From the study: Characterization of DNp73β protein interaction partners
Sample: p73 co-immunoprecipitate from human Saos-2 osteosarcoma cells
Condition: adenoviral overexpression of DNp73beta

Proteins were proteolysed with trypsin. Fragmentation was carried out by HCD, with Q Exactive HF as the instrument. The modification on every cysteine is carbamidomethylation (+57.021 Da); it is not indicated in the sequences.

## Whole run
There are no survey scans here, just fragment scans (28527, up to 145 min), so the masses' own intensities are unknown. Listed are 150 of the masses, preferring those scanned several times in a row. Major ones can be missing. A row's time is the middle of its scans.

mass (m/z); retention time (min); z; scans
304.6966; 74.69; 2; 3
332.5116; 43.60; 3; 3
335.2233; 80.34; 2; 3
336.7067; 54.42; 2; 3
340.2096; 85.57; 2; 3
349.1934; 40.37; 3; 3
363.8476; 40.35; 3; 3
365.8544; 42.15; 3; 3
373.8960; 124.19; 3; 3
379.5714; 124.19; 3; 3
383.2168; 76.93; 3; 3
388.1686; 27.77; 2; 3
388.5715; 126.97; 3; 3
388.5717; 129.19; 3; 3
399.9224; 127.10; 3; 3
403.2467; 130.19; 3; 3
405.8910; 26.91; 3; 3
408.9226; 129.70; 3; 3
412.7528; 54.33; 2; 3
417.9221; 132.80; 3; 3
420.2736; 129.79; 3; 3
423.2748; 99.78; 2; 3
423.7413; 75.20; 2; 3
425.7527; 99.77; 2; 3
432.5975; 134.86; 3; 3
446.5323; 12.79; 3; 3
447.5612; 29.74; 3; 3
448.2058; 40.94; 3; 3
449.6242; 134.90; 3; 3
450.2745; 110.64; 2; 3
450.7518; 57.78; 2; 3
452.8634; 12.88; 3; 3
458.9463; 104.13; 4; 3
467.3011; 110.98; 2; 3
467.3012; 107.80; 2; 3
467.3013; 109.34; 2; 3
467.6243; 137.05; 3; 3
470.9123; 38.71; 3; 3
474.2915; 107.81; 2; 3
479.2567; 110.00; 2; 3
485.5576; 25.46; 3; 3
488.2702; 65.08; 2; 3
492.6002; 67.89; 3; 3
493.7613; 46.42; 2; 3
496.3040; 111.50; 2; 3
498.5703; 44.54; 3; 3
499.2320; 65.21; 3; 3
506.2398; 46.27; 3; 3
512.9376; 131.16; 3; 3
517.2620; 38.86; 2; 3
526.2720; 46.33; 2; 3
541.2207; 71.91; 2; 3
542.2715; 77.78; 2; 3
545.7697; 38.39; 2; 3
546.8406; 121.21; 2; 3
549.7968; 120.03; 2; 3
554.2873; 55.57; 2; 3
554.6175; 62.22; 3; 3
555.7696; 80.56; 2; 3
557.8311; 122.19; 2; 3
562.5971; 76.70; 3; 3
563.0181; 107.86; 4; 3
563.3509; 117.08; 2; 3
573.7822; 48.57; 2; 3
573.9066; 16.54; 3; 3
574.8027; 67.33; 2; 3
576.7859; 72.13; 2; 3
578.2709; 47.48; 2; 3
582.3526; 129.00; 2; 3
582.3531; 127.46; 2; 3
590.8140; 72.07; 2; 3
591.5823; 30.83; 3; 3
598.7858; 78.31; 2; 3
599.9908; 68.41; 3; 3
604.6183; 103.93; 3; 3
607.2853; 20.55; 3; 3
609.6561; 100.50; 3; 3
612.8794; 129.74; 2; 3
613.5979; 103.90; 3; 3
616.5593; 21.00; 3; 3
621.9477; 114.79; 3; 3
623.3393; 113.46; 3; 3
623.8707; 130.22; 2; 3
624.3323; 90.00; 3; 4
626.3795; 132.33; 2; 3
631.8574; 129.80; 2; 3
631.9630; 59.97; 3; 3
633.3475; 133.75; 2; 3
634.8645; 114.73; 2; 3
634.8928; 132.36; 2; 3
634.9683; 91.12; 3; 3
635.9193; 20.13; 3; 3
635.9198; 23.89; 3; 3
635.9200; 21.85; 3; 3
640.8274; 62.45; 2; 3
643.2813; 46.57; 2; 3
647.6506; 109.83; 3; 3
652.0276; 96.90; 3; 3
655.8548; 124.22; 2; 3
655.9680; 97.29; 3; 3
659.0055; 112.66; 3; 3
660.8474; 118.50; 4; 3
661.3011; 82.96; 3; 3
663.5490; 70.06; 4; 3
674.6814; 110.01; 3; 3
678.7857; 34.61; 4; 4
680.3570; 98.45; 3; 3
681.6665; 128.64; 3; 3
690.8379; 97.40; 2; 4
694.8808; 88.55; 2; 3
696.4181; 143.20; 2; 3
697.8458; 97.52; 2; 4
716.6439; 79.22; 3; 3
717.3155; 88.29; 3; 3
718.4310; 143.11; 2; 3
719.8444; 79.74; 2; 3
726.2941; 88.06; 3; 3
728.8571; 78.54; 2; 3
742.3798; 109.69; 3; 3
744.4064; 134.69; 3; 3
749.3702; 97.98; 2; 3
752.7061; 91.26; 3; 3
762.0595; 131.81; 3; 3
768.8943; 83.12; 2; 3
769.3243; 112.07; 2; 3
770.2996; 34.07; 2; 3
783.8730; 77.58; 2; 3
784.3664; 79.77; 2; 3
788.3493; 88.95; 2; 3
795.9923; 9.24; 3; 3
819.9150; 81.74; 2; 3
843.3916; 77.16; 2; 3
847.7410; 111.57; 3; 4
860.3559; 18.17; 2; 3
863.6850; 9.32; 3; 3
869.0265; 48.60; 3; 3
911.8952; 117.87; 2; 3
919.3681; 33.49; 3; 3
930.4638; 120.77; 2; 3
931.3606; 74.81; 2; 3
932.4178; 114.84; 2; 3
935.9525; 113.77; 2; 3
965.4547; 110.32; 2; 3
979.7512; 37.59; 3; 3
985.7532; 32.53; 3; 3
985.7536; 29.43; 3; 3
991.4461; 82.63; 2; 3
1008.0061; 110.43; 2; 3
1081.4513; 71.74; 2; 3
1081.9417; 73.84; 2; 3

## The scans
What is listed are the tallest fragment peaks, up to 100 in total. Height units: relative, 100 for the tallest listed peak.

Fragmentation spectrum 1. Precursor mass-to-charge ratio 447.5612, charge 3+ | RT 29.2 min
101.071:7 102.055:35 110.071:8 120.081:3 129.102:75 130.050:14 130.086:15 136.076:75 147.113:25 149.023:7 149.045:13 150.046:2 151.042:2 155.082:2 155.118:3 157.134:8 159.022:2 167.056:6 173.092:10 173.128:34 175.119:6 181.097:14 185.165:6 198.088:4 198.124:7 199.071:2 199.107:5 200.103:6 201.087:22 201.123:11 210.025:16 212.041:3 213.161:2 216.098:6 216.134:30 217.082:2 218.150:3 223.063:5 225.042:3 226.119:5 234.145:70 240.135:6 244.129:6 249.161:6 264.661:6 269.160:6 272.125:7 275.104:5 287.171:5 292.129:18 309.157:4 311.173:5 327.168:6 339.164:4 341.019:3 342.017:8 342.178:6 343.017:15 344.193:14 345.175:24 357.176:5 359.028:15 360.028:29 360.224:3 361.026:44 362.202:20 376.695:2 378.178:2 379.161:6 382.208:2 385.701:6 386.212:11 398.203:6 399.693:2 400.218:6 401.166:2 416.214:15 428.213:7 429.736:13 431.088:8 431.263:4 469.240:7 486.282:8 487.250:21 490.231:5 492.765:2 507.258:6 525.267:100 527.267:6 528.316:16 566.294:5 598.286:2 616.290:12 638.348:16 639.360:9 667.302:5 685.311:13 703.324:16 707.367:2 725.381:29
Peptide: SKAEAESLYQSK
Probability: 0.99
Marked peaks:
- 101.07: Q immonium
- 102.06: E immonium
- 129.10: y1-H2O+
- 130.09: y1-NH3+
- 136.08: Y immonium
- 147.11: y1+
- 173.09: y3-NH3++
- 173.13: int(SL-CO)
- 198.09: int(QS-H2O)
- 198.12: b2-H2O+
- 199.07: int(ES-H2O)
- 199.11: b2-NH3+
- 201.09: int(AE)
- 201.12: int(SL)
- 216.10: int(QS)
- 216.13: b2+
- 217.08: int(ES)
- 234.15: y2+
- 244.13: b5++
- 269.16: b3-H2O+
- 272.13: int(AEA)
- 287.17: b3+
- 292.13: int(YQ)
- 344.19: y3-H2O+
- 345.18: y3-NH3+
- 362.20: y3+
- 379.16: int(YQS)
- 398.20: b4-H2O+
- 400.22: int(KAEA)
- 401.17: int(AEAE)
- 416.21: b4+
- 469.24: b5-H2O+
- 487.25: b5+
- 507.26: y4-H2O+
- 525.27: y4+
- 598.29: b6-H2O+
- 616.29: b6+
- 638.35: y5+
- 685.31: b7-H2O+
- 703.32: b7+
- 707.37: y6-H2O+
- 725.38: y6+

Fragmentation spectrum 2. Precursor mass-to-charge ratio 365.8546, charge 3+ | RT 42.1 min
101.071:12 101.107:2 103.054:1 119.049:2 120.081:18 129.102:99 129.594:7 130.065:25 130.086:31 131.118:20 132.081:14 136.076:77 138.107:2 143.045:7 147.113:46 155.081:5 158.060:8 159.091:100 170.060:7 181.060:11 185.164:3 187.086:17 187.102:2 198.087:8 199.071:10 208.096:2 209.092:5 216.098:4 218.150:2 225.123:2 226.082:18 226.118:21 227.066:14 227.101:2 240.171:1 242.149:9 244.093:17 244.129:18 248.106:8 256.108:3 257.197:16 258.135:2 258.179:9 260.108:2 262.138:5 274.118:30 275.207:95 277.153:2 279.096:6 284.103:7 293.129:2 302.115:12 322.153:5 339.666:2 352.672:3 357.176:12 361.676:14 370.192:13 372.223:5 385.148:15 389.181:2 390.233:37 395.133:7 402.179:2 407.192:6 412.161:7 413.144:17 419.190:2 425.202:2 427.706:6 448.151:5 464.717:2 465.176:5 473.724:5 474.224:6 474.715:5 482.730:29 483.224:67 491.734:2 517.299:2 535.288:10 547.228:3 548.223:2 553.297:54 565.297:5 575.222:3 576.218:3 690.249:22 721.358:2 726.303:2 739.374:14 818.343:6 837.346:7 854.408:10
Peptide: IQDWYDKK
Probability: 0.99
Marked peaks:
- 101.07: Q immonium
- 101.11: K immonium
- 129.10: y1-H2O+
- 129.59: y2-NH3++
- 130.09: y1-NH3+
- 136.08: Y immonium
- 138.11: y2++
- 147.11: y1+
- 159.09: W immonium
- 216.10: int(QD-CO)
- 225.12: b2-NH3+
- 242.15: b2+
- 244.09: int(QD)
- 244.13: int(DK)
- 257.20: y2-H2O+
- 258.18: y2-NH3+
- 274.12: int(DW-CO)
- 275.21: y2+
- 277.15: y4++
- 279.10: int(YD)
- 302.12: int(DW)
- 357.18: b3+
- 361.68: y5-NH3++
- 370.19: y5++
- 372.22: y3-H2O+
- 390.23: y3+
- 407.19: int(YDK)
- 419.19: y6-NH3++
- 427.71: y6++
- 465.18: int(DWY)
- 482.73: y7-H2O++
- 483.22: y7-NH3++
- 491.73: y7++
- 535.29: y4-H2O+
- 553.30: y4+
- 739.37: y5+
- 854.41: y6+

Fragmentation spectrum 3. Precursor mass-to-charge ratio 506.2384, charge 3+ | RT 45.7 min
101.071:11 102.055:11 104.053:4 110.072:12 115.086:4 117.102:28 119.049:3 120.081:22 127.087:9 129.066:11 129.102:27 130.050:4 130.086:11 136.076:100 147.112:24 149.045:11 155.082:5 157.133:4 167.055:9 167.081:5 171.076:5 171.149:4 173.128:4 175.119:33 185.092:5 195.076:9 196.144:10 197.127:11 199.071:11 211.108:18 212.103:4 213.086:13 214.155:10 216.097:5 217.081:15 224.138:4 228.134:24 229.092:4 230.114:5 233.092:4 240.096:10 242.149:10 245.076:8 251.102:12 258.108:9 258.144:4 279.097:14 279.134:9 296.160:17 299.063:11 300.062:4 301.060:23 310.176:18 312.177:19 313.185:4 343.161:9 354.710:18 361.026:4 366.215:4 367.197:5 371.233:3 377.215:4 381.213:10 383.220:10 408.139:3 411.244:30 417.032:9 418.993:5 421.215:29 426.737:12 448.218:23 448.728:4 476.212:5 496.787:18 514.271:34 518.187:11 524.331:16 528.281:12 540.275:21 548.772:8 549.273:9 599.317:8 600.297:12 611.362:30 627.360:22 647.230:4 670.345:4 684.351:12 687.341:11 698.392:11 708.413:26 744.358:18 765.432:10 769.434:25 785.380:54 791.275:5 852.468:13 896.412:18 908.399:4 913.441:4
Peptide: QEYDESGPSIVHR
Probability: 0.99
Marked peaks:
- 101.07: a1+
- 102.06: E immonium
- 110.07: H immonium
- 136.08: Y immonium
- 175.12: y1+
- 230.11: a2+
- 240.10: b2-H2O+
- 258.11: b2+
- 312.18: y2+
- 354.71: y6++
- 383.22: y7++
- 408.14: int(EYD)
- 411.24: y3+
- 426.74: y8++
- 518.19: b4-H2O+
- 524.33: y4+
- 548.77: y10++
- 549.27: y10++ isotope
- 611.36: y5+
- 647.23: b5-H2O+
- 708.41: y6+
- 765.43: y7+
- 791.28: b7-H2O+
- 852.47: y8+

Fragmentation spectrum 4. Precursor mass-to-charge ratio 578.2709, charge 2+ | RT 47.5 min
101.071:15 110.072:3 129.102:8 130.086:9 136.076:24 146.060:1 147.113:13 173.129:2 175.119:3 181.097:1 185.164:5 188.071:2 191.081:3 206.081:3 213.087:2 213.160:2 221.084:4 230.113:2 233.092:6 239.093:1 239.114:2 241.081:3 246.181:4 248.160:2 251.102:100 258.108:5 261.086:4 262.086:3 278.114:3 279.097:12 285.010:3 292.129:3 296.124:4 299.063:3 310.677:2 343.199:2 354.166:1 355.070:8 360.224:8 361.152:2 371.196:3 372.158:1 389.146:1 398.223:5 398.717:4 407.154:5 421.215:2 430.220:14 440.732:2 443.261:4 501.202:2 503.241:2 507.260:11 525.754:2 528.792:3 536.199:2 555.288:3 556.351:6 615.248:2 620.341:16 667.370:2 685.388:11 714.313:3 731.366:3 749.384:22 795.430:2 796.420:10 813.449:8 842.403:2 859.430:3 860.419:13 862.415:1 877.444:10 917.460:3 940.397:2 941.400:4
Peptide: DYQELM[Oxidation]NVK
Probability: 0.99
Marked peaks:
- 101.07: Q immonium
- 129.10: y1-H2O+
- 130.09: y1-NH3+
- 136.08: Y immonium
- 147.11: y1+
- 230.11: int(QE-CO)
- 246.18: y2+
- 251.10: a2+
- 258.11: int(QE)
- 261.09: b2-H2O+
- 262.09: int(M[Oxidation]N)
- 279.10: b2+
- 292.13: int(YQ)
- 310.68: y5++
- 343.20: y3-NH3+
- 360.22: y3+
- 361.15: int(M[Oxidation]NV)
- 389.15: b3-H2O+
- 407.15: b3+
- 430.22: y7-H2O++
- 443.26: y4-CH4SO+
- 507.26: y4+
- 536.20: b4+
- 620.34: y5+
- 685.39: y6-CH4SO+
- 749.38: y6+
- 813.45: y7-CH4SO+
- 859.43: y7-H2O+
- 860.42: y7-NH3+
- 877.44: y7+

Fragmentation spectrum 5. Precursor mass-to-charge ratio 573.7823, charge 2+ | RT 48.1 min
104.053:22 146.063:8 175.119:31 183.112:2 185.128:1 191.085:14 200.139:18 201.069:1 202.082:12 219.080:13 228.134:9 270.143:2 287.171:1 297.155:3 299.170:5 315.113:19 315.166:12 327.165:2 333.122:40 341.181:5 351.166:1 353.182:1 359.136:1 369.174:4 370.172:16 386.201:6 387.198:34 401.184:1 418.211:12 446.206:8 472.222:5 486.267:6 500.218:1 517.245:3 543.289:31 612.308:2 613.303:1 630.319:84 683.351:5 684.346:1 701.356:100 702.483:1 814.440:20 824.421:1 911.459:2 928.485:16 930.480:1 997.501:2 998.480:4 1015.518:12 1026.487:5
Peptide: MSNLASGVPDR
Probability: 0.99
Marked peaks:
- 104.05: M immonium
- 175.12: y1+
- 185.13: int(LA)
- 191.09: a2+
- 200.14: int(NL-CO)
- 201.07: b2-H2O+
- 202.08: int(SN)
- 219.08: b2+
- 228.13: int(NL)
- 297.16: int(SNL-H2O)
- 299.17: int(NLA)
- 315.11: b3-H2O+
- 315.17: int(SNL)
- 333.12: b3+
- 341.18: int(SGVP)
- 369.17: int(GVPD)
- 370.17: y3-NH3+
- 386.20: int(SNLA)
- 387.20: y3+
- 418.21: a4+
- 446.21: b4+
- 486.27: y4+
- 500.22: b5-NH3+
- 517.25: b5+
- 543.29: y5+
- 612.31: y6-H2O+
- 630.32: y6+
- 683.35: y7-H2O+
- 701.36: y7+
- 814.44: y8+
- 911.46: y9-NH3+
- 928.49: y9+
- 997.50: y10-H2O+
- 1015.52: y10+

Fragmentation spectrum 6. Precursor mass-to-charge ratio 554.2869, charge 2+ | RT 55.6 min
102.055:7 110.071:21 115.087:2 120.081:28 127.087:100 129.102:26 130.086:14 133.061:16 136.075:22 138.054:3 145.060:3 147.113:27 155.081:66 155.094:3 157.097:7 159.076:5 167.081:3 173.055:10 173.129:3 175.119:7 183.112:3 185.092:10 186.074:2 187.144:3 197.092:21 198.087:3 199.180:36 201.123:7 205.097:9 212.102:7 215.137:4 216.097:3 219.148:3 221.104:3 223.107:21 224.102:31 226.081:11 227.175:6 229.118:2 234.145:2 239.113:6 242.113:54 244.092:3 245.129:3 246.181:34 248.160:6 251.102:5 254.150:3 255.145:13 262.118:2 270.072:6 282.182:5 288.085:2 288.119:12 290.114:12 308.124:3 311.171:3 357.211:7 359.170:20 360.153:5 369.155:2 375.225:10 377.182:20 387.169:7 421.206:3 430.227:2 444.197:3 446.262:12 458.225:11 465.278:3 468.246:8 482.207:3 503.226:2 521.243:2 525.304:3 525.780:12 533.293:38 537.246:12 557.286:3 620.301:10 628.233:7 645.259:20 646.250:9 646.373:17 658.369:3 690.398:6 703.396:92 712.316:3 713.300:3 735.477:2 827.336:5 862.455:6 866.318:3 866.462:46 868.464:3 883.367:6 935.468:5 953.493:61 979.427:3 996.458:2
Peptide: GPSYGLSAEVK
Probability: 0.99
Marked peaks:
- 102.06: E immonium
- 127.09: a2+
- 129.10: y1-H2O+
- 130.09: y1-NH3+
- 136.08: Y immonium
- 147.11: y1+
- 155.08: b2+
- 157.10: int(PS-CO)
- 159.08: int(SA)
- 167.08: int(PS-H2O)
- 173.13: int(LS-CO)
- 183.11: int(LS-H2O)
- 185.09: int(PS)
- 201.12: int(LS)
- 223.11: int(SY-CO)
- 224.10: b3-H2O+
- 229.12: int(EV)
- 242.11: b3+
- 246.18: y2+
- 251.10: int(SY)
- 288.12: int(SAE)
- 290.11: int(SYG-H2O)
- 308.12: int(SYG)
- 357.21: y3-H2O+
- 375.23: y3+
- 387.17: b4-H2O+
- 421.21: int(SYGL)
- 446.26: y4+
- 468.25: y9-H2O++
- 525.78: y10++
- 533.29: y5+
- 646.37: y6+
- 703.40: y7+
- 866.46: y8+
- 953.49: y9+

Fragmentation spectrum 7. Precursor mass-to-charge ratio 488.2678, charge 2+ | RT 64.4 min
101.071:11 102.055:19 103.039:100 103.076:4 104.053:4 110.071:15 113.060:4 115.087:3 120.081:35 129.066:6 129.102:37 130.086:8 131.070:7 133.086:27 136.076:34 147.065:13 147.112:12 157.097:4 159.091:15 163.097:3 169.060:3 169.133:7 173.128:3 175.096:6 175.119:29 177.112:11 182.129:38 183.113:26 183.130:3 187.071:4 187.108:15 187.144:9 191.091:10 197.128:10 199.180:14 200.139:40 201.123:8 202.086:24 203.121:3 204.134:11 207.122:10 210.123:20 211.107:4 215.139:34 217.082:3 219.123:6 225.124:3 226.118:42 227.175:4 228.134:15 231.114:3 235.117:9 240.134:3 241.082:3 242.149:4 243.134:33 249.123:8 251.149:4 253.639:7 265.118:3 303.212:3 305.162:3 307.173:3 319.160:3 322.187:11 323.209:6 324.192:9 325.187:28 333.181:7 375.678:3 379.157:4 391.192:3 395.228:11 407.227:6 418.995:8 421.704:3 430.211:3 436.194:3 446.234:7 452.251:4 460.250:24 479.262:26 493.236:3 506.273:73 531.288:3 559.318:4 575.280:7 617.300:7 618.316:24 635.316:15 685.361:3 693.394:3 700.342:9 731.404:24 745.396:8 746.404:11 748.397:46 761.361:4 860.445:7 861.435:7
Peptide: QVLEPSFR
Probability: 0.98
Marked peaks:
- 101.07: a1+
- 102.06: E immonium
- 120.08: F immonium
- 175.12: y1+
- 200.14: a2+
- 210.12: b2-H2O+
- 211.11: b2-NH3+
- 228.13: b2+
- 253.64: y4++
- 305.16: y2-NH3+
- 322.19: y2+
- 323.21: b3-H2O+
- 324.19: b3-NH3+
- 452.25: b4-H2O+
- 479.26: prec-H2O++
- 506.27: y4+
- 617.30: y5-H2O+
- 635.32: y5+
- 748.40: y6+

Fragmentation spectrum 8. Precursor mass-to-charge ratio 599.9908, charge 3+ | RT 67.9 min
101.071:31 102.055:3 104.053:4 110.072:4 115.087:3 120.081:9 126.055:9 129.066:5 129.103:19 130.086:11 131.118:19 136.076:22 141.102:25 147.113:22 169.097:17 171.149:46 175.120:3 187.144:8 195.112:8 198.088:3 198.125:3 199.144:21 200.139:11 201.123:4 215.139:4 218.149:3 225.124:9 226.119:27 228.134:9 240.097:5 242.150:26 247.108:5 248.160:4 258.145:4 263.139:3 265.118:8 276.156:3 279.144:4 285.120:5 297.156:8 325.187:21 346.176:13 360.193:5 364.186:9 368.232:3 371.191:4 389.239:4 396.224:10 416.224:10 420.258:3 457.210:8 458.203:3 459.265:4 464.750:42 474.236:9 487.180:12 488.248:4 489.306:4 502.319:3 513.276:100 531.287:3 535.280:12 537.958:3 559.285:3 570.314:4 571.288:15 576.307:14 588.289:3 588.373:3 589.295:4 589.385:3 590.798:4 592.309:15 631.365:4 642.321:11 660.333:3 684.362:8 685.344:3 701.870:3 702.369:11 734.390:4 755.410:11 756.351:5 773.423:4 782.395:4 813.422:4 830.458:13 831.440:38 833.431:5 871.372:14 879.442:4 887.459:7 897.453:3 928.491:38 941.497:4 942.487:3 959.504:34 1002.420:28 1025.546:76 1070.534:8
Peptide: APQVYTIPPPKEQMAK
Probability: 0.99
Marked peaks:
- 101.07: Q immonium
- 102.06: E immonium
- 104.05: M immonium
- 129.10: y1-H2O+
- 130.09: y1-NH3+
- 136.08: Y immonium
- 141.10: a2+
- 147.11: y1+
- 169.10: b2+
- 187.14: int(TI-CO)
- 195.11: int(PP)
- 198.13: int(PQ-CO)
- 200.14: y2-H2O+
- 201.12: y2-NH3+
- 215.14: int(TI)
- 218.15: y2+
- 226.12: int(PQ)
- 228.13: int(QV)
- 247.11: int(YT-H2O)
- 258.15: int(KE)
- 263.14: int(VY)
- 265.12: int(YT)
- 279.14: b3-H2O+
- 297.16: b3+
- 325.19: int(PQV)
- 346.18: int(VYT-H2O)
- 364.19: int(VYT)
- 368.23: a4+
- 396.22: b4+
- 416.22: y7++
- 420.26: int(PPPK)
- 464.75: y8++
- 488.25: int(PQVY)
- 513.28: y9++
- 559.29: b5+
- 588.29: y5-H2O+
- 589.30: int(PQVYT)
- 642.32: b6-H2O+
- 660.33: b6+
- 701.87: y12++
- 734.39: y6+
- 755.41: b7-H2O+
- 773.42: b7+
- 782.40: b14-NH3++
- 813.42: y7-H2O+
- 831.44: y7+
- 928.49: y8+
- 1025.55: y9+
Probably co-isolated: LQEAQELLEK (2+, m/z 600.83): b2+ 242.15, y2+ 276.16, b3+ 371.19, y3+ 389.24, y5+ 631.37, y7+ 830.46, y8+ 959.50

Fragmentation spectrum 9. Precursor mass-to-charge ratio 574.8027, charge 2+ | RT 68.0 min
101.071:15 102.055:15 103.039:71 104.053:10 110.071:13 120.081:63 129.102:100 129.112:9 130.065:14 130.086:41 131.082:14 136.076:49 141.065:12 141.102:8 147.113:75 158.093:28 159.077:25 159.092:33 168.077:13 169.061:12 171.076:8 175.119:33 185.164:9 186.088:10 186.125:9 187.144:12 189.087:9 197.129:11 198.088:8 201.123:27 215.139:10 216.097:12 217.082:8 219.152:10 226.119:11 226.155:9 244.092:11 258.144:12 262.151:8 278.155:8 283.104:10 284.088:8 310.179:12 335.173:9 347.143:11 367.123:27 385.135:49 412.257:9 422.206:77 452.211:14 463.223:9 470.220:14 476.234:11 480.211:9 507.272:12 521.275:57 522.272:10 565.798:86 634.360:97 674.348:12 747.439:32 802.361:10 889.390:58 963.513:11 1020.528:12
Peptide: QGDTILVSGMK
Probability: 0.99
Marked peaks:
- 101.07: a1+
- 104.05: M immonium
- 129.10: y1-H2O+
- 130.09: y1-NH3+
- 147.11: y1+
- 158.09: a2+
- 168.08: b2-H2O+
- 169.06: b2-NH3+
- 186.09: b2+
- 187.14: int(TI-CO)
- 189.09: int(DT-CO)
- 197.13: int(TI-H2O)
- 215.14: int(TI)
- 217.08: int(DT)
- 278.16: y2+
- 283.10: b3-H2O+
- 284.09: b3-NH3+
- 335.17: y3+
- 385.14: b4-NH3+
- 422.21: y4+
- 521.28: y5+
- 565.80: prec-H2O++
- 634.36: y6+
- 747.44: y7+
- 963.51: y9+
- 1020.53: y10+

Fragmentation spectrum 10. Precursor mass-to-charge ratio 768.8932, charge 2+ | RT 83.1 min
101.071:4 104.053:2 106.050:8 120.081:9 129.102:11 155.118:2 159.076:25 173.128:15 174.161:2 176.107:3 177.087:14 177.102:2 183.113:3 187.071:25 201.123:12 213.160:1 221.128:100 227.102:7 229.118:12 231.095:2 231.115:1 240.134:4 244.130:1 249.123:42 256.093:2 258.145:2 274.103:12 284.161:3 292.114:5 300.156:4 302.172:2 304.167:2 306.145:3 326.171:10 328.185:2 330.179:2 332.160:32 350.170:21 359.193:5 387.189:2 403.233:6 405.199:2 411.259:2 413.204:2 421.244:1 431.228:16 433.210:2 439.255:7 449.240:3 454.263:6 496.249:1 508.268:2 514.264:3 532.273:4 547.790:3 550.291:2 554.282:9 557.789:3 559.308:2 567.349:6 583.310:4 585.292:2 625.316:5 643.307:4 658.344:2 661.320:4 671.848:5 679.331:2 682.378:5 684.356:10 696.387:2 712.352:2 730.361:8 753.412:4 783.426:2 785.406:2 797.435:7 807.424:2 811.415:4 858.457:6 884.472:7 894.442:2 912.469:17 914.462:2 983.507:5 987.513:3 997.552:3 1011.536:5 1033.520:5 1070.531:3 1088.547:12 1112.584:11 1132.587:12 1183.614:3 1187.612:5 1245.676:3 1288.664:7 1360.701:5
Peptide: TFTVTEKPEVIDAS
Probability: 0.99
Marked peaks:
- 106.05: y1+
- 120.08: F immonium
- 159.08: y2-H2O+
- 173.13: int(TV-CO)
- 177.09: y2+
- 183.11: int(TV-H2O)
- 187.07: int(DA)
- 201.12: int(TV)
- 213.16: int(VI)
- 221.13: a2+
- 227.10: int(PE)
- 229.12: int(EV)
- 231.12: b2-H2O+
- 240.13: int(EK-H2O)
- 249.12: b2+
- 258.15: int(EK)
- 274.10: y3-H2O+
- 284.16: int(TVT-H2O)
- 292.11: y3+
- 300.16: int(IDA)
- 302.17: int(TVT)
- 326.17: int(PEV)
- 328.19: int(VID)
- 332.16: b3-H2O+
- 350.17: b3+
- 359.19: int(TEK)
- 387.19: y4-H2O+
- 405.20: y4+
- 421.24: a4+
- 431.23: b4-H2O+
- 439.26: int(PEVI)
- 449.24: b4+
- 454.26: int(KPEV)
- 532.27: b5-H2O+
- 550.29: b5+
- 554.28: int(PEVID)
- 557.79: b10-H2O++
- 625.32: int(PEVIDA)
- 661.32: b6-H2O+
- 671.85: b12-H2O++
- 679.33: b6+
- 712.35: y7-H2O+
- 730.36: y7+
- 807.42: b7+
- 858.46: y8+
- 1033.52: b9+
- 1070.53: y10-H2O+
- 1088.55: y10+
- 1132.59: b10+
- 1187.61: y11+
- 1245.68: b11+
- 1288.66: y12+
- 1360.70: b12+

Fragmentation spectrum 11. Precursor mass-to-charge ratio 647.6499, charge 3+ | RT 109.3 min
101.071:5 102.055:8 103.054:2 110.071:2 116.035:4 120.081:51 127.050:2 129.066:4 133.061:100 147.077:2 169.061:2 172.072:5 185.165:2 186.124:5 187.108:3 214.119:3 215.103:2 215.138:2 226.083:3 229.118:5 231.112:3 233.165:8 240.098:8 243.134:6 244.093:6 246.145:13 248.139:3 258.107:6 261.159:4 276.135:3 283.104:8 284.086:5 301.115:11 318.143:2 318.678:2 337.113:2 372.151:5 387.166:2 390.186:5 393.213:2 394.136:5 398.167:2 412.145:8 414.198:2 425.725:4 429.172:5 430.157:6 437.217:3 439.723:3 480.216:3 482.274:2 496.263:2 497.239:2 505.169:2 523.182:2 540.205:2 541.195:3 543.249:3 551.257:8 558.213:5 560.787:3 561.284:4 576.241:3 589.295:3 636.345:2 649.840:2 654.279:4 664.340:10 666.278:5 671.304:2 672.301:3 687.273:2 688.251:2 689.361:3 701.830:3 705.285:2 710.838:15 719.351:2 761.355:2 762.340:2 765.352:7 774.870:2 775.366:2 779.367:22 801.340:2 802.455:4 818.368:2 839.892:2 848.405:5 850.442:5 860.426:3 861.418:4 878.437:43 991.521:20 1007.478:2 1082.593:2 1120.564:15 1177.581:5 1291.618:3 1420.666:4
Peptide: LGEHNIDVLEGNEQFIN
Probability: 0.99
Marked peaks:
- 101.07: Q immonium
- 102.06: E immonium
- 110.07: H immonium
- 116.04: y1-NH3+
- 120.08: F immonium
- 133.06: y1+
- 172.07: int(GN)
- 187.11: int(DV-CO)
- 215.10: int(DV)
- 215.14: int(LE-CO)
- 226.08: int(NE-H2O)
- 229.12: y2-NH3+
- 233.17: int(FI-CO)
- 240.10: int(EQ-H2O)
- 243.13: int(LE)
- 244.09: int(NE)
- 246.15: y2+
- 258.11: int(EQ)
- 261.16: int(FI)
- 276.14: b5++
- 283.10: int(EGN-H2O)
- 301.12: int(EGN)
- 372.15: int(NEQ)
- 390.19: b7++
- 393.21: y3+
- 414.20: int(LEGN)
- 429.17: int(GNEQ)
- 430.16: int(EGNE)
- 437.22: b4+
- 439.72: b8++
- 496.26: b9++
- 551.26: b5+
- 560.79: b10++
- 561.28: b10++ isotope
- 589.30: b11++
- 636.35: a6+
- 664.34: b6+
- 701.83: b13-H2O++
- 710.84: b13++
- 761.36: b7-H2O+
- 762.34: b7-NH3+
- 774.87: b14++
- 775.37: b14++ isotope
- 779.37: b7+
- 839.89: b15-NH3++
- 848.41: b15++
- 850.44: a8+
- 860.43: b8-H2O+
- 861.42: b8-NH3+
- 878.44: b8+
- 991.52: b9+
- 1120.56: b10+
- 1177.58: b11+
- 1291.62: b12+
- 1420.67: b13+

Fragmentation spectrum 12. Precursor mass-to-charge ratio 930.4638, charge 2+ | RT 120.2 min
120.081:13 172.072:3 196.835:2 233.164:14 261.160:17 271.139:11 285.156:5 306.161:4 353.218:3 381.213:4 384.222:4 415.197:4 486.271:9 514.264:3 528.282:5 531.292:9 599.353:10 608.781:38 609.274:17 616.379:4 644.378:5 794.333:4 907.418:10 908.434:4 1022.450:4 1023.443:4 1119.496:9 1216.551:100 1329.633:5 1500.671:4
Peptide: LFVGNLPPDITEEEMR
Probability: 0.99
Marked peaks:
- 120.08: F immonium
- 172.07: int(GN)
- 233.16: a2+
- 261.16: b2+
- 271.14: int(VGN)
- 285.16: int(GNL)
- 306.16: y2+
- 384.22: int(VGNL)
- 514.26: b5-NH3+
- 531.29: b5+
- 608.78: y10++
- 616.38: a6+
- 644.38: b6+
- 794.33: y6+
- 907.42: y7+
- 1022.45: y8+
- 1119.50: y9+
- 1216.55: y10+
- 1329.63: y11+

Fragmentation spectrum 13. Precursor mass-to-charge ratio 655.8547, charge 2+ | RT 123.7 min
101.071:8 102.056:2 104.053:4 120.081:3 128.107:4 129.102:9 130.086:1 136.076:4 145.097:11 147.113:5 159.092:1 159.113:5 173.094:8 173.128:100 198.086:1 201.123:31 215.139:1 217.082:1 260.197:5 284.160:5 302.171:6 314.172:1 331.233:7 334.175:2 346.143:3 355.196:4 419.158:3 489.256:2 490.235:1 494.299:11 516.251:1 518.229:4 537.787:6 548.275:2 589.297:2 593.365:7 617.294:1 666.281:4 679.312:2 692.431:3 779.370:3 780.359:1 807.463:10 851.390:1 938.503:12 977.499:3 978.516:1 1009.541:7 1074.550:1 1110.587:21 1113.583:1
Peptide: TVTAMDVVYALK
Probability: 0.99
Marked peaks:
- 104.05: M immonium
- 129.10: y1-H2O+
- 130.09: y1-NH3+
- 136.08: Y immonium
- 145.10: int(TA-CO)
- 147.11: y1+
- 173.09: int(TA)
- 173.13: a2+
- 201.12: b2+
- 260.20: y2+
- 284.16: b3-H2O+
- 302.17: b3+
- 314.17: int(DVV)
- 331.23: y3+
- 334.18: int(VYA)
- 346.14: int(MDV)
- 355.20: b4-H2O+
- 419.16: int(TAMD)
- 494.30: y4+
- 593.37: y5+
- 692.43: y6+
- 807.46: y7+
- 938.50: y8+
- 1009.54: y9+
- 1110.59: y10+

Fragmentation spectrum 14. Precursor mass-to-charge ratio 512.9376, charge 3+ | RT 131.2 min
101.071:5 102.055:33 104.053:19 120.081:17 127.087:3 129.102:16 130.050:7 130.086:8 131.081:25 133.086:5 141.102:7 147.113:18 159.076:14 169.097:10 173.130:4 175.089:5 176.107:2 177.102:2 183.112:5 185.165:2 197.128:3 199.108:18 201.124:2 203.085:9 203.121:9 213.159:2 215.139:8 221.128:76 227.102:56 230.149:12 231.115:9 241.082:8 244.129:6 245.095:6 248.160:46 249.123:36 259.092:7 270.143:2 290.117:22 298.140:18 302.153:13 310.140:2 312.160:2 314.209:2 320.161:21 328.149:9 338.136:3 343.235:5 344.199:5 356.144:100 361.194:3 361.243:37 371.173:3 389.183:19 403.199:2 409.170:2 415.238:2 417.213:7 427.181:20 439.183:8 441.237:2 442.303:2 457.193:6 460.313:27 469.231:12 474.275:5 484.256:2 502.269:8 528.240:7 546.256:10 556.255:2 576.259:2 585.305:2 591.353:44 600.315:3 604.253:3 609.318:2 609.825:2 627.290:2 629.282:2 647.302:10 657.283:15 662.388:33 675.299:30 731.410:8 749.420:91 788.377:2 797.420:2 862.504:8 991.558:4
Peptide: TFAPEEISAMVLTK
Probability: 0.99
Marked peaks:
- 102.06: E immonium
- 104.05: M immonium
- 120.08: F immonium
- 129.10: y1-H2O+
- 130.09: y1-NH3+
- 131.08: int(SA-CO)
- 141.10: int(AP-CO)
- 147.11: y1+
- 159.08: int(SA)
- 169.10: int(AP)
- 173.13: int(IS-CO)
- 175.09: int(AM-CO)
- 183.11: int(IS-H2O)
- 185.17: int(VL-CO)
- 197.13: int(LT-H2O)
- 199.11: int(PE-CO)
- 201.12: int(IS)
- 203.09: int(AM)
- 213.16: int(VL)
- 215.14: int(LT)
- 221.13: a2+
- 227.10: int(PE)
- 230.15: y2-H2O+
- 231.12: b2-H2O+
- 241.08: int(EE-H2O)
- 248.16: y2+
- 249.12: b2+
- 259.09: int(EE)
- 290.12: int(SAM)
- 298.14: int(APE)
- 302.15: b3-H2O+
- 314.21: int(VLT)
- 320.16: b3+
- 338.14: int(PEE-H2O)
- 343.24: y3-H2O+
- 344.20: int(MVL)
- 356.14: int(PEE)
- 361.24: y3+
- 389.18: int(SAMV)
- 403.20: int(ISAM)
- 415.24: int(AMVL)
- 417.21: b4+
- 427.18: int(APEE)
- 442.30: y4-H2O+
- 460.31: y4+
- 469.23: int(PEEI)
- 528.24: b5-H2O+
- 546.26: b5+
- 591.35: y5+
- 600.32: y11-H2O++
- 609.32: y11++
- 647.30: a6+
- 657.28: b6-H2O+
- 662.39: y6+
- 675.30: b6+
- 731.41: y7-H2O+
- 749.42: y7+
- 788.38: b7+
- 862.50: y8+
- 991.56: y9+

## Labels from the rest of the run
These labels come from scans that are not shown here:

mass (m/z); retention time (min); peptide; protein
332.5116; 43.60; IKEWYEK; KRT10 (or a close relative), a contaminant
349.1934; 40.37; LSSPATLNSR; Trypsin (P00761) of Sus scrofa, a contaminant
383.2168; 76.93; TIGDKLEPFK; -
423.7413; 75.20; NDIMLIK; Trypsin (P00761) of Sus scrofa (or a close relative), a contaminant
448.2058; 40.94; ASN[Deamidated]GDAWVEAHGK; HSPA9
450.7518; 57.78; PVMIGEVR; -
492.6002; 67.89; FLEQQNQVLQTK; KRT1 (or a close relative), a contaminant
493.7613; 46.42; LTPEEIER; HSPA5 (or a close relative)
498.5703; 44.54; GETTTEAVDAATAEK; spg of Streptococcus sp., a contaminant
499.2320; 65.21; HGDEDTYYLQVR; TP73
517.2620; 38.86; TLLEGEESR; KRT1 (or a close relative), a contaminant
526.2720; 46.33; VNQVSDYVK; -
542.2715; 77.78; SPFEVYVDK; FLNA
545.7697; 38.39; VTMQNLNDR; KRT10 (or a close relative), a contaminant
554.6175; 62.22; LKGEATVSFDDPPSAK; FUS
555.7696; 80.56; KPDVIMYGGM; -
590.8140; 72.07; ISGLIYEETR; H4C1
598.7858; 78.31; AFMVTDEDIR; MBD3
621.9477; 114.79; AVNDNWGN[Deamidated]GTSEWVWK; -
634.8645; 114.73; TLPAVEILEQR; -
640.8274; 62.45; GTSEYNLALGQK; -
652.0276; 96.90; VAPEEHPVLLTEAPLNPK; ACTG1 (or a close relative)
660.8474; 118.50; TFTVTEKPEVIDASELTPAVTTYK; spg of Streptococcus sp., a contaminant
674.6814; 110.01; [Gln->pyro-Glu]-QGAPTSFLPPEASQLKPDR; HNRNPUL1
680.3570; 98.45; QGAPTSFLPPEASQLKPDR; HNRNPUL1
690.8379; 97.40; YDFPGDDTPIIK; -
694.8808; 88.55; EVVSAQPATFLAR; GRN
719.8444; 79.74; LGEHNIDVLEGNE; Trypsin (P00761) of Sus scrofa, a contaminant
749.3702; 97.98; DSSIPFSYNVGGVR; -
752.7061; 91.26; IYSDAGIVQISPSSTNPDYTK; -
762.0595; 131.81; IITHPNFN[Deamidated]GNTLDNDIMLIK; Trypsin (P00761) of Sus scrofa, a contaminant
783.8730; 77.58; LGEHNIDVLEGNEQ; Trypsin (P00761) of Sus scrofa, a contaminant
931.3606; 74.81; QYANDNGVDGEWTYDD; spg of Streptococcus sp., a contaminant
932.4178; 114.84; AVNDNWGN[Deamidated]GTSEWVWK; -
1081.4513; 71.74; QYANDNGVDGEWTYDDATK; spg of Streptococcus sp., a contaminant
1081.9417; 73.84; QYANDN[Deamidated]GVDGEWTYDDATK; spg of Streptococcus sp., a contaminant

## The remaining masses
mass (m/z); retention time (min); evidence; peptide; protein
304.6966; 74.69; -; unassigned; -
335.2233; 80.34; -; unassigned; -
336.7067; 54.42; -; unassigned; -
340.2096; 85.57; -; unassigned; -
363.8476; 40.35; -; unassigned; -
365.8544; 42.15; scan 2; IQDWYDKK; KRT9 (or a close relative), a contaminant
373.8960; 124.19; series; likely an ethoxylated polymer, in a series 44.026 Da apart in neutral mass; -
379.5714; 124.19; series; likely an ethoxylated polymer, in a series 44.026 Da apart in neutral mass; -
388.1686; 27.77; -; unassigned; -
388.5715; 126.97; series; likely an ethoxylated polymer, in a series 44.026 Da apart in neutral mass; -
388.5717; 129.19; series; likely an ethoxylated polymer, in a series 44.026 Da apart in neutral mass; -
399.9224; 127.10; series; likely an ethoxylated polymer, in a series 44.026 Da apart in neutral mass; -
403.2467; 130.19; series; likely an ethoxylated polymer, in a series 44.026 Da apart in neutral mass; -
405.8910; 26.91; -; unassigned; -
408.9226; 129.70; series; likely an ethoxylated polymer, in a series 44.026 Da apart in neutral mass; -
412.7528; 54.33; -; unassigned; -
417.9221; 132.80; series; likely an ethoxylated polymer, in a series 44.026 Da apart in neutral mass; -
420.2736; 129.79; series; likely an ethoxylated polymer, in a series 44.026 Da apart in neutral mass; -
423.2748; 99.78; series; likely an ethoxylated polymer, in a series 44.026 Da apart in neutral mass; -
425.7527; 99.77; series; likely an ethoxylated polymer, in a series 44.026 Da apart in neutral mass; -
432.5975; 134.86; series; likely an ethoxylated polymer, in a series 44.026 Da apart in neutral mass; -
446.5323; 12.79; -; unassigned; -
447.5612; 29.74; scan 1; SKAEAESLYQSK; KRT1 (or a close relative), a contaminant
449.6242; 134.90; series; likely an ethoxylated polymer, in a series 44.026 Da apart in neutral mass; -
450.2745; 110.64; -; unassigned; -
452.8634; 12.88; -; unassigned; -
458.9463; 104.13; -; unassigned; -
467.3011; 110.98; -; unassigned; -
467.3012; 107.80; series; likely an ethoxylated polymer, in a series 44.026 Da apart in neutral mass; -
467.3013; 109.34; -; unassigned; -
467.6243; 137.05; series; likely an ethoxylated polymer, in a series 44.026 Da apart in neutral mass; -
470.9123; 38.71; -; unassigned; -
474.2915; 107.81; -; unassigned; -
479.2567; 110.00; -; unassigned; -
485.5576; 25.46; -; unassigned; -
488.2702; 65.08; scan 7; QVLEPSFR; EEF1G
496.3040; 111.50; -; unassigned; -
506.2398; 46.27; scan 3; QEYDESGPSIVHR; ACTG1 (or a close relative)
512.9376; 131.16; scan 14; TFAPEEISAMVLTK; HSPA5
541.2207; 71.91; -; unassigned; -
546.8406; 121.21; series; likely an ethoxylated polymer, in a series 44.026 Da apart in neutral mass; -
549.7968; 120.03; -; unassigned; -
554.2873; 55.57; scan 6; GPSYGLSAEVK; CNN3 (or a close relative)
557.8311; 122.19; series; likely an ethoxylated polymer, in a series 44.026 Da apart in neutral mass; -
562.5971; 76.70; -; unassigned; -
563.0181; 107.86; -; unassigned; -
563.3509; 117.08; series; likely an ethoxylated polymer, in a series 44.026 Da apart in neutral mass; -
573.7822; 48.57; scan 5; MSNLASGVPDR; -
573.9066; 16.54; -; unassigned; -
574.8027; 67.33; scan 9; QGDTILVSGMK; NUP210
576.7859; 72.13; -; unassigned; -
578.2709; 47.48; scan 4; DYQELM[Oxidation]NVK; KRT2 (or a close relative), a contaminant
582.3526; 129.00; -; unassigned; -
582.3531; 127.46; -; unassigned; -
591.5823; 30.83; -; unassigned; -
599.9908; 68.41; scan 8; APQVYTIPPPKEQMAK; -
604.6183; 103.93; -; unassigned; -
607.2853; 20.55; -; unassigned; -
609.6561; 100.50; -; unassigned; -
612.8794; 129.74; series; likely an ethoxylated polymer, in a series 44.026 Da apart in neutral mass; -
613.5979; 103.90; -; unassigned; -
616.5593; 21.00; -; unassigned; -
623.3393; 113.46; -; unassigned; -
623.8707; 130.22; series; likely an ethoxylated polymer, in a series 44.026 Da apart in neutral mass; -
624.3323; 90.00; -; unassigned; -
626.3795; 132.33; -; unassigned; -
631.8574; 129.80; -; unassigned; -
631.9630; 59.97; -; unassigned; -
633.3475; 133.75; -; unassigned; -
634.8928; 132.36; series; likely an ethoxylated polymer, in a series 44.026 Da apart in neutral mass; -
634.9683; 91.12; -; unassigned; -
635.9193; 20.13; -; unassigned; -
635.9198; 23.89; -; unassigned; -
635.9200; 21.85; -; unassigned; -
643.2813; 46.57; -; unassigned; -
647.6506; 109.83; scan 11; LGEHNIDVLEGNEQFIN; Trypsin (P00761) of Sus scrofa, a contaminant
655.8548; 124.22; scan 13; TVTAMDVVYALK; H4C1
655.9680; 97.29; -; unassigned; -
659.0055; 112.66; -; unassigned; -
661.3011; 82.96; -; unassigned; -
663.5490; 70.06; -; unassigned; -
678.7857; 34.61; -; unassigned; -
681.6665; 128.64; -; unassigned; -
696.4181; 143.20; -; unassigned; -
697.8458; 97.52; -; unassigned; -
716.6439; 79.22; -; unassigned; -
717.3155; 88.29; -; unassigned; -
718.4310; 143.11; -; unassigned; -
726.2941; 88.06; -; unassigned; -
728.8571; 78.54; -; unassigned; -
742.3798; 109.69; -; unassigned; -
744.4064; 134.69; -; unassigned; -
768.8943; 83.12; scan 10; TFTVTEKPEVIDAS; spg of Streptococcus sp., a contaminant
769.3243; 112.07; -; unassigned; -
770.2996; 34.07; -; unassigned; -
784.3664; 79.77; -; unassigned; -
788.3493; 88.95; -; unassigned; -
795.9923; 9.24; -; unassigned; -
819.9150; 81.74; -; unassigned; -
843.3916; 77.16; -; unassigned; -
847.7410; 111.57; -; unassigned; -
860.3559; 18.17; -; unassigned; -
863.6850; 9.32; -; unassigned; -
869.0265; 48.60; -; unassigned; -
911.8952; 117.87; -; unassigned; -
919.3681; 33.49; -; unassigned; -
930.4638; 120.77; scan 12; LFVGNLPPDITEEEMR; NONO
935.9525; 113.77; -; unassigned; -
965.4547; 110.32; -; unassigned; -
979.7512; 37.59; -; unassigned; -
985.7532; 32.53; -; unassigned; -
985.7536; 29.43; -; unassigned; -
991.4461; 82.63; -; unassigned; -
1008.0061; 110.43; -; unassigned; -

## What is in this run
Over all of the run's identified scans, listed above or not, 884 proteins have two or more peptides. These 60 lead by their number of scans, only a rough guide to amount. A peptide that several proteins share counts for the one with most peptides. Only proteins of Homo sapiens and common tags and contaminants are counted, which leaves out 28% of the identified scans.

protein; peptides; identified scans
Keratin, type II cytoskeletal 1 (KRT1, P04264), a common contaminant; 58; 175
Trypsin (P00761, Sus scrofa), a common contaminant; 34; 172
Immunoglobulin G-binding protein G (spg, P06654, Streptococcus sp.), a common contaminant; 36; 137
Keratin, type I cytoskeletal 10 (KRT10, P13645), a common contaminant; 47; 127
Filamin-A (FLNA, P21333); 77; 108
Keratin, type I cytoskeletal 9 (KRT9, P35527), a common contaminant; 50; 100
Endoplasmic reticulum chaperone BiP (HSPA5, P11021); 44; 98
Stress-70 protein, mitochondrial (HSPA9, P38646); 38; 98
Keratin, type II cytoskeletal 2 epidermal (KRT2, P35908), a common contaminant; 38; 94
Heterogeneous nuclear ribonucleoprotein U-like protein 1 (HNRNPUL1, Q9BUJ2); 36; 73
Neuroblast differentiation-associated protein AHNAK (AHNAK, Q09666); 65; 72
Actin, cytoplasmic 2 (ACTG1, P63261); 29; 72
Tubulin beta chain (TUBB, P07437); 24; 48
Prelamin-A/C (LMNA, P02545); 35; 47
Heat shock cognate 71 kDa protein (HSPA8, P11142); 28; 47
Endoplasmin (HSP90B1, P14625); 33; 45
Progranulin (GRN, P28799); 31; 45
Keratin, type I cytoskeletal 14 (KRT14, P02533), a common contaminant; 29; 42
Protein disulfide-isomerase (P4HB, P07237); 28; 41
Clathrin heavy chain 1 (CLTC, Q00610); 35; 39
Keratin, type II cytoskeletal 5 (KRT5, P13647), a common contaminant; 24; 39
Tumor protein p73 (TP73, O15350); 18; 39
Cytoplasmic dynein 1 heavy chain 1 (DYNC1H1, Q14204); 38; 38
Heat shock protein HSP 90-beta (HSP90AB1, P08238); 23; 37
Annexin A2 (ANXA2, P07355); 27; 36
Tubulin alpha-1B chain (TUBA1B, P68363) (or a close relative); 20; 36
Calreticulin (CALR, P27797); 23; 35
Vimentin (VIM, P08670); 28; 34
Protein disulfide-isomerase A3 (PDIA3, P30101); 23; 34
Heterogeneous nuclear ribonucleoproteins A2/B1 (HNRNPA2B1, P22626); 21; 33
DNA-dependent protein kinase catalytic subunit (PRKDC, P78527); 31; 31
Spectrin alpha chain, non-erythrocytic 1 (SPTAN1, Q13813); 30; 30
Nucleolin (NCL, P19338); 25; 30
Alpha-enolase (ENO1, P06733); 18; 30
ATP synthase F(1) complex subunit alpha, mitochondrial (ATP5F1A, P25705); 18; 30
Probable ATP-dependent RNA helicase DDX5 (DDX5, P17844); 25; 28
Heterogeneous nuclear ribonucleoprotein M (HNRNPM, P52272); 22; 28
Heterogeneous nuclear ribonucleoprotein R (HNRNPR, O43390); 20; 27
Elongation factor 1-alpha 1 (EEF1A1, P68104) (or a close relative); 18; 27
Histone H4 (H4C1, P62805); 11; 27
Transitional endoplasmic reticulum ATPase (VCP, P55072); 24; 26
Protein disulfide-isomerase A4 (PDIA4, P13667); 22; 26
60 kDa heat shock protein, mitochondrial (HSPD1, P10809); 20; 26
Neutral alpha-glucosidase AB (GANAB, Q14697); 19; 26
Heterogeneous nuclear ribonucleoprotein H (HNRNPH1, P31943); 18; 26
RNA-binding protein FUS (FUS, P35637); 13; 25
Spectrin beta chain, non-erythrocytic 1 (SPTBN1, Q01082); 24; 24
Poly [ADP-ribose] polymerase 1 (PARP1, P09874); 22; 24
Hypoxia up-regulated protein 1 (HYOU1, Q9Y4L1); 22; 24
Heterogeneous nuclear ribonucleoprotein U (HNRNPU, Q00839); 17; 24
ATP-dependent RNA helicase A (DHX9, Q08211); 18; 23
Alkaline phosphatase, tissue-nonspecific isozyme (ALPL, P05186); 16; 23
Heat shock 70 kDa protein 1A (HSPA1A, P0DMV8); 16; 23
Heterogeneous nuclear ribonucleoprotein A1 (HNRNPA1, P09651) (or a close relative); 12; 23
Myosin-9 (MYH9, P35579); 21; 22
Tropomyosin alpha-4 chain (TPM4, P67936); 20; 22
Glyceraldehyde-3-phosphate dehydrogenase (GAPDH, P04406); 15; 22
Non-POU domain-containing octamer-binding protein (NONO, Q15233); 14; 21
Heterogeneous nuclear ribonucleoprotein K (HNRNPK, P61978); 14; 21
Histone H2B type 1-D (H2BC5, P58876) (or a close relative); 9; 21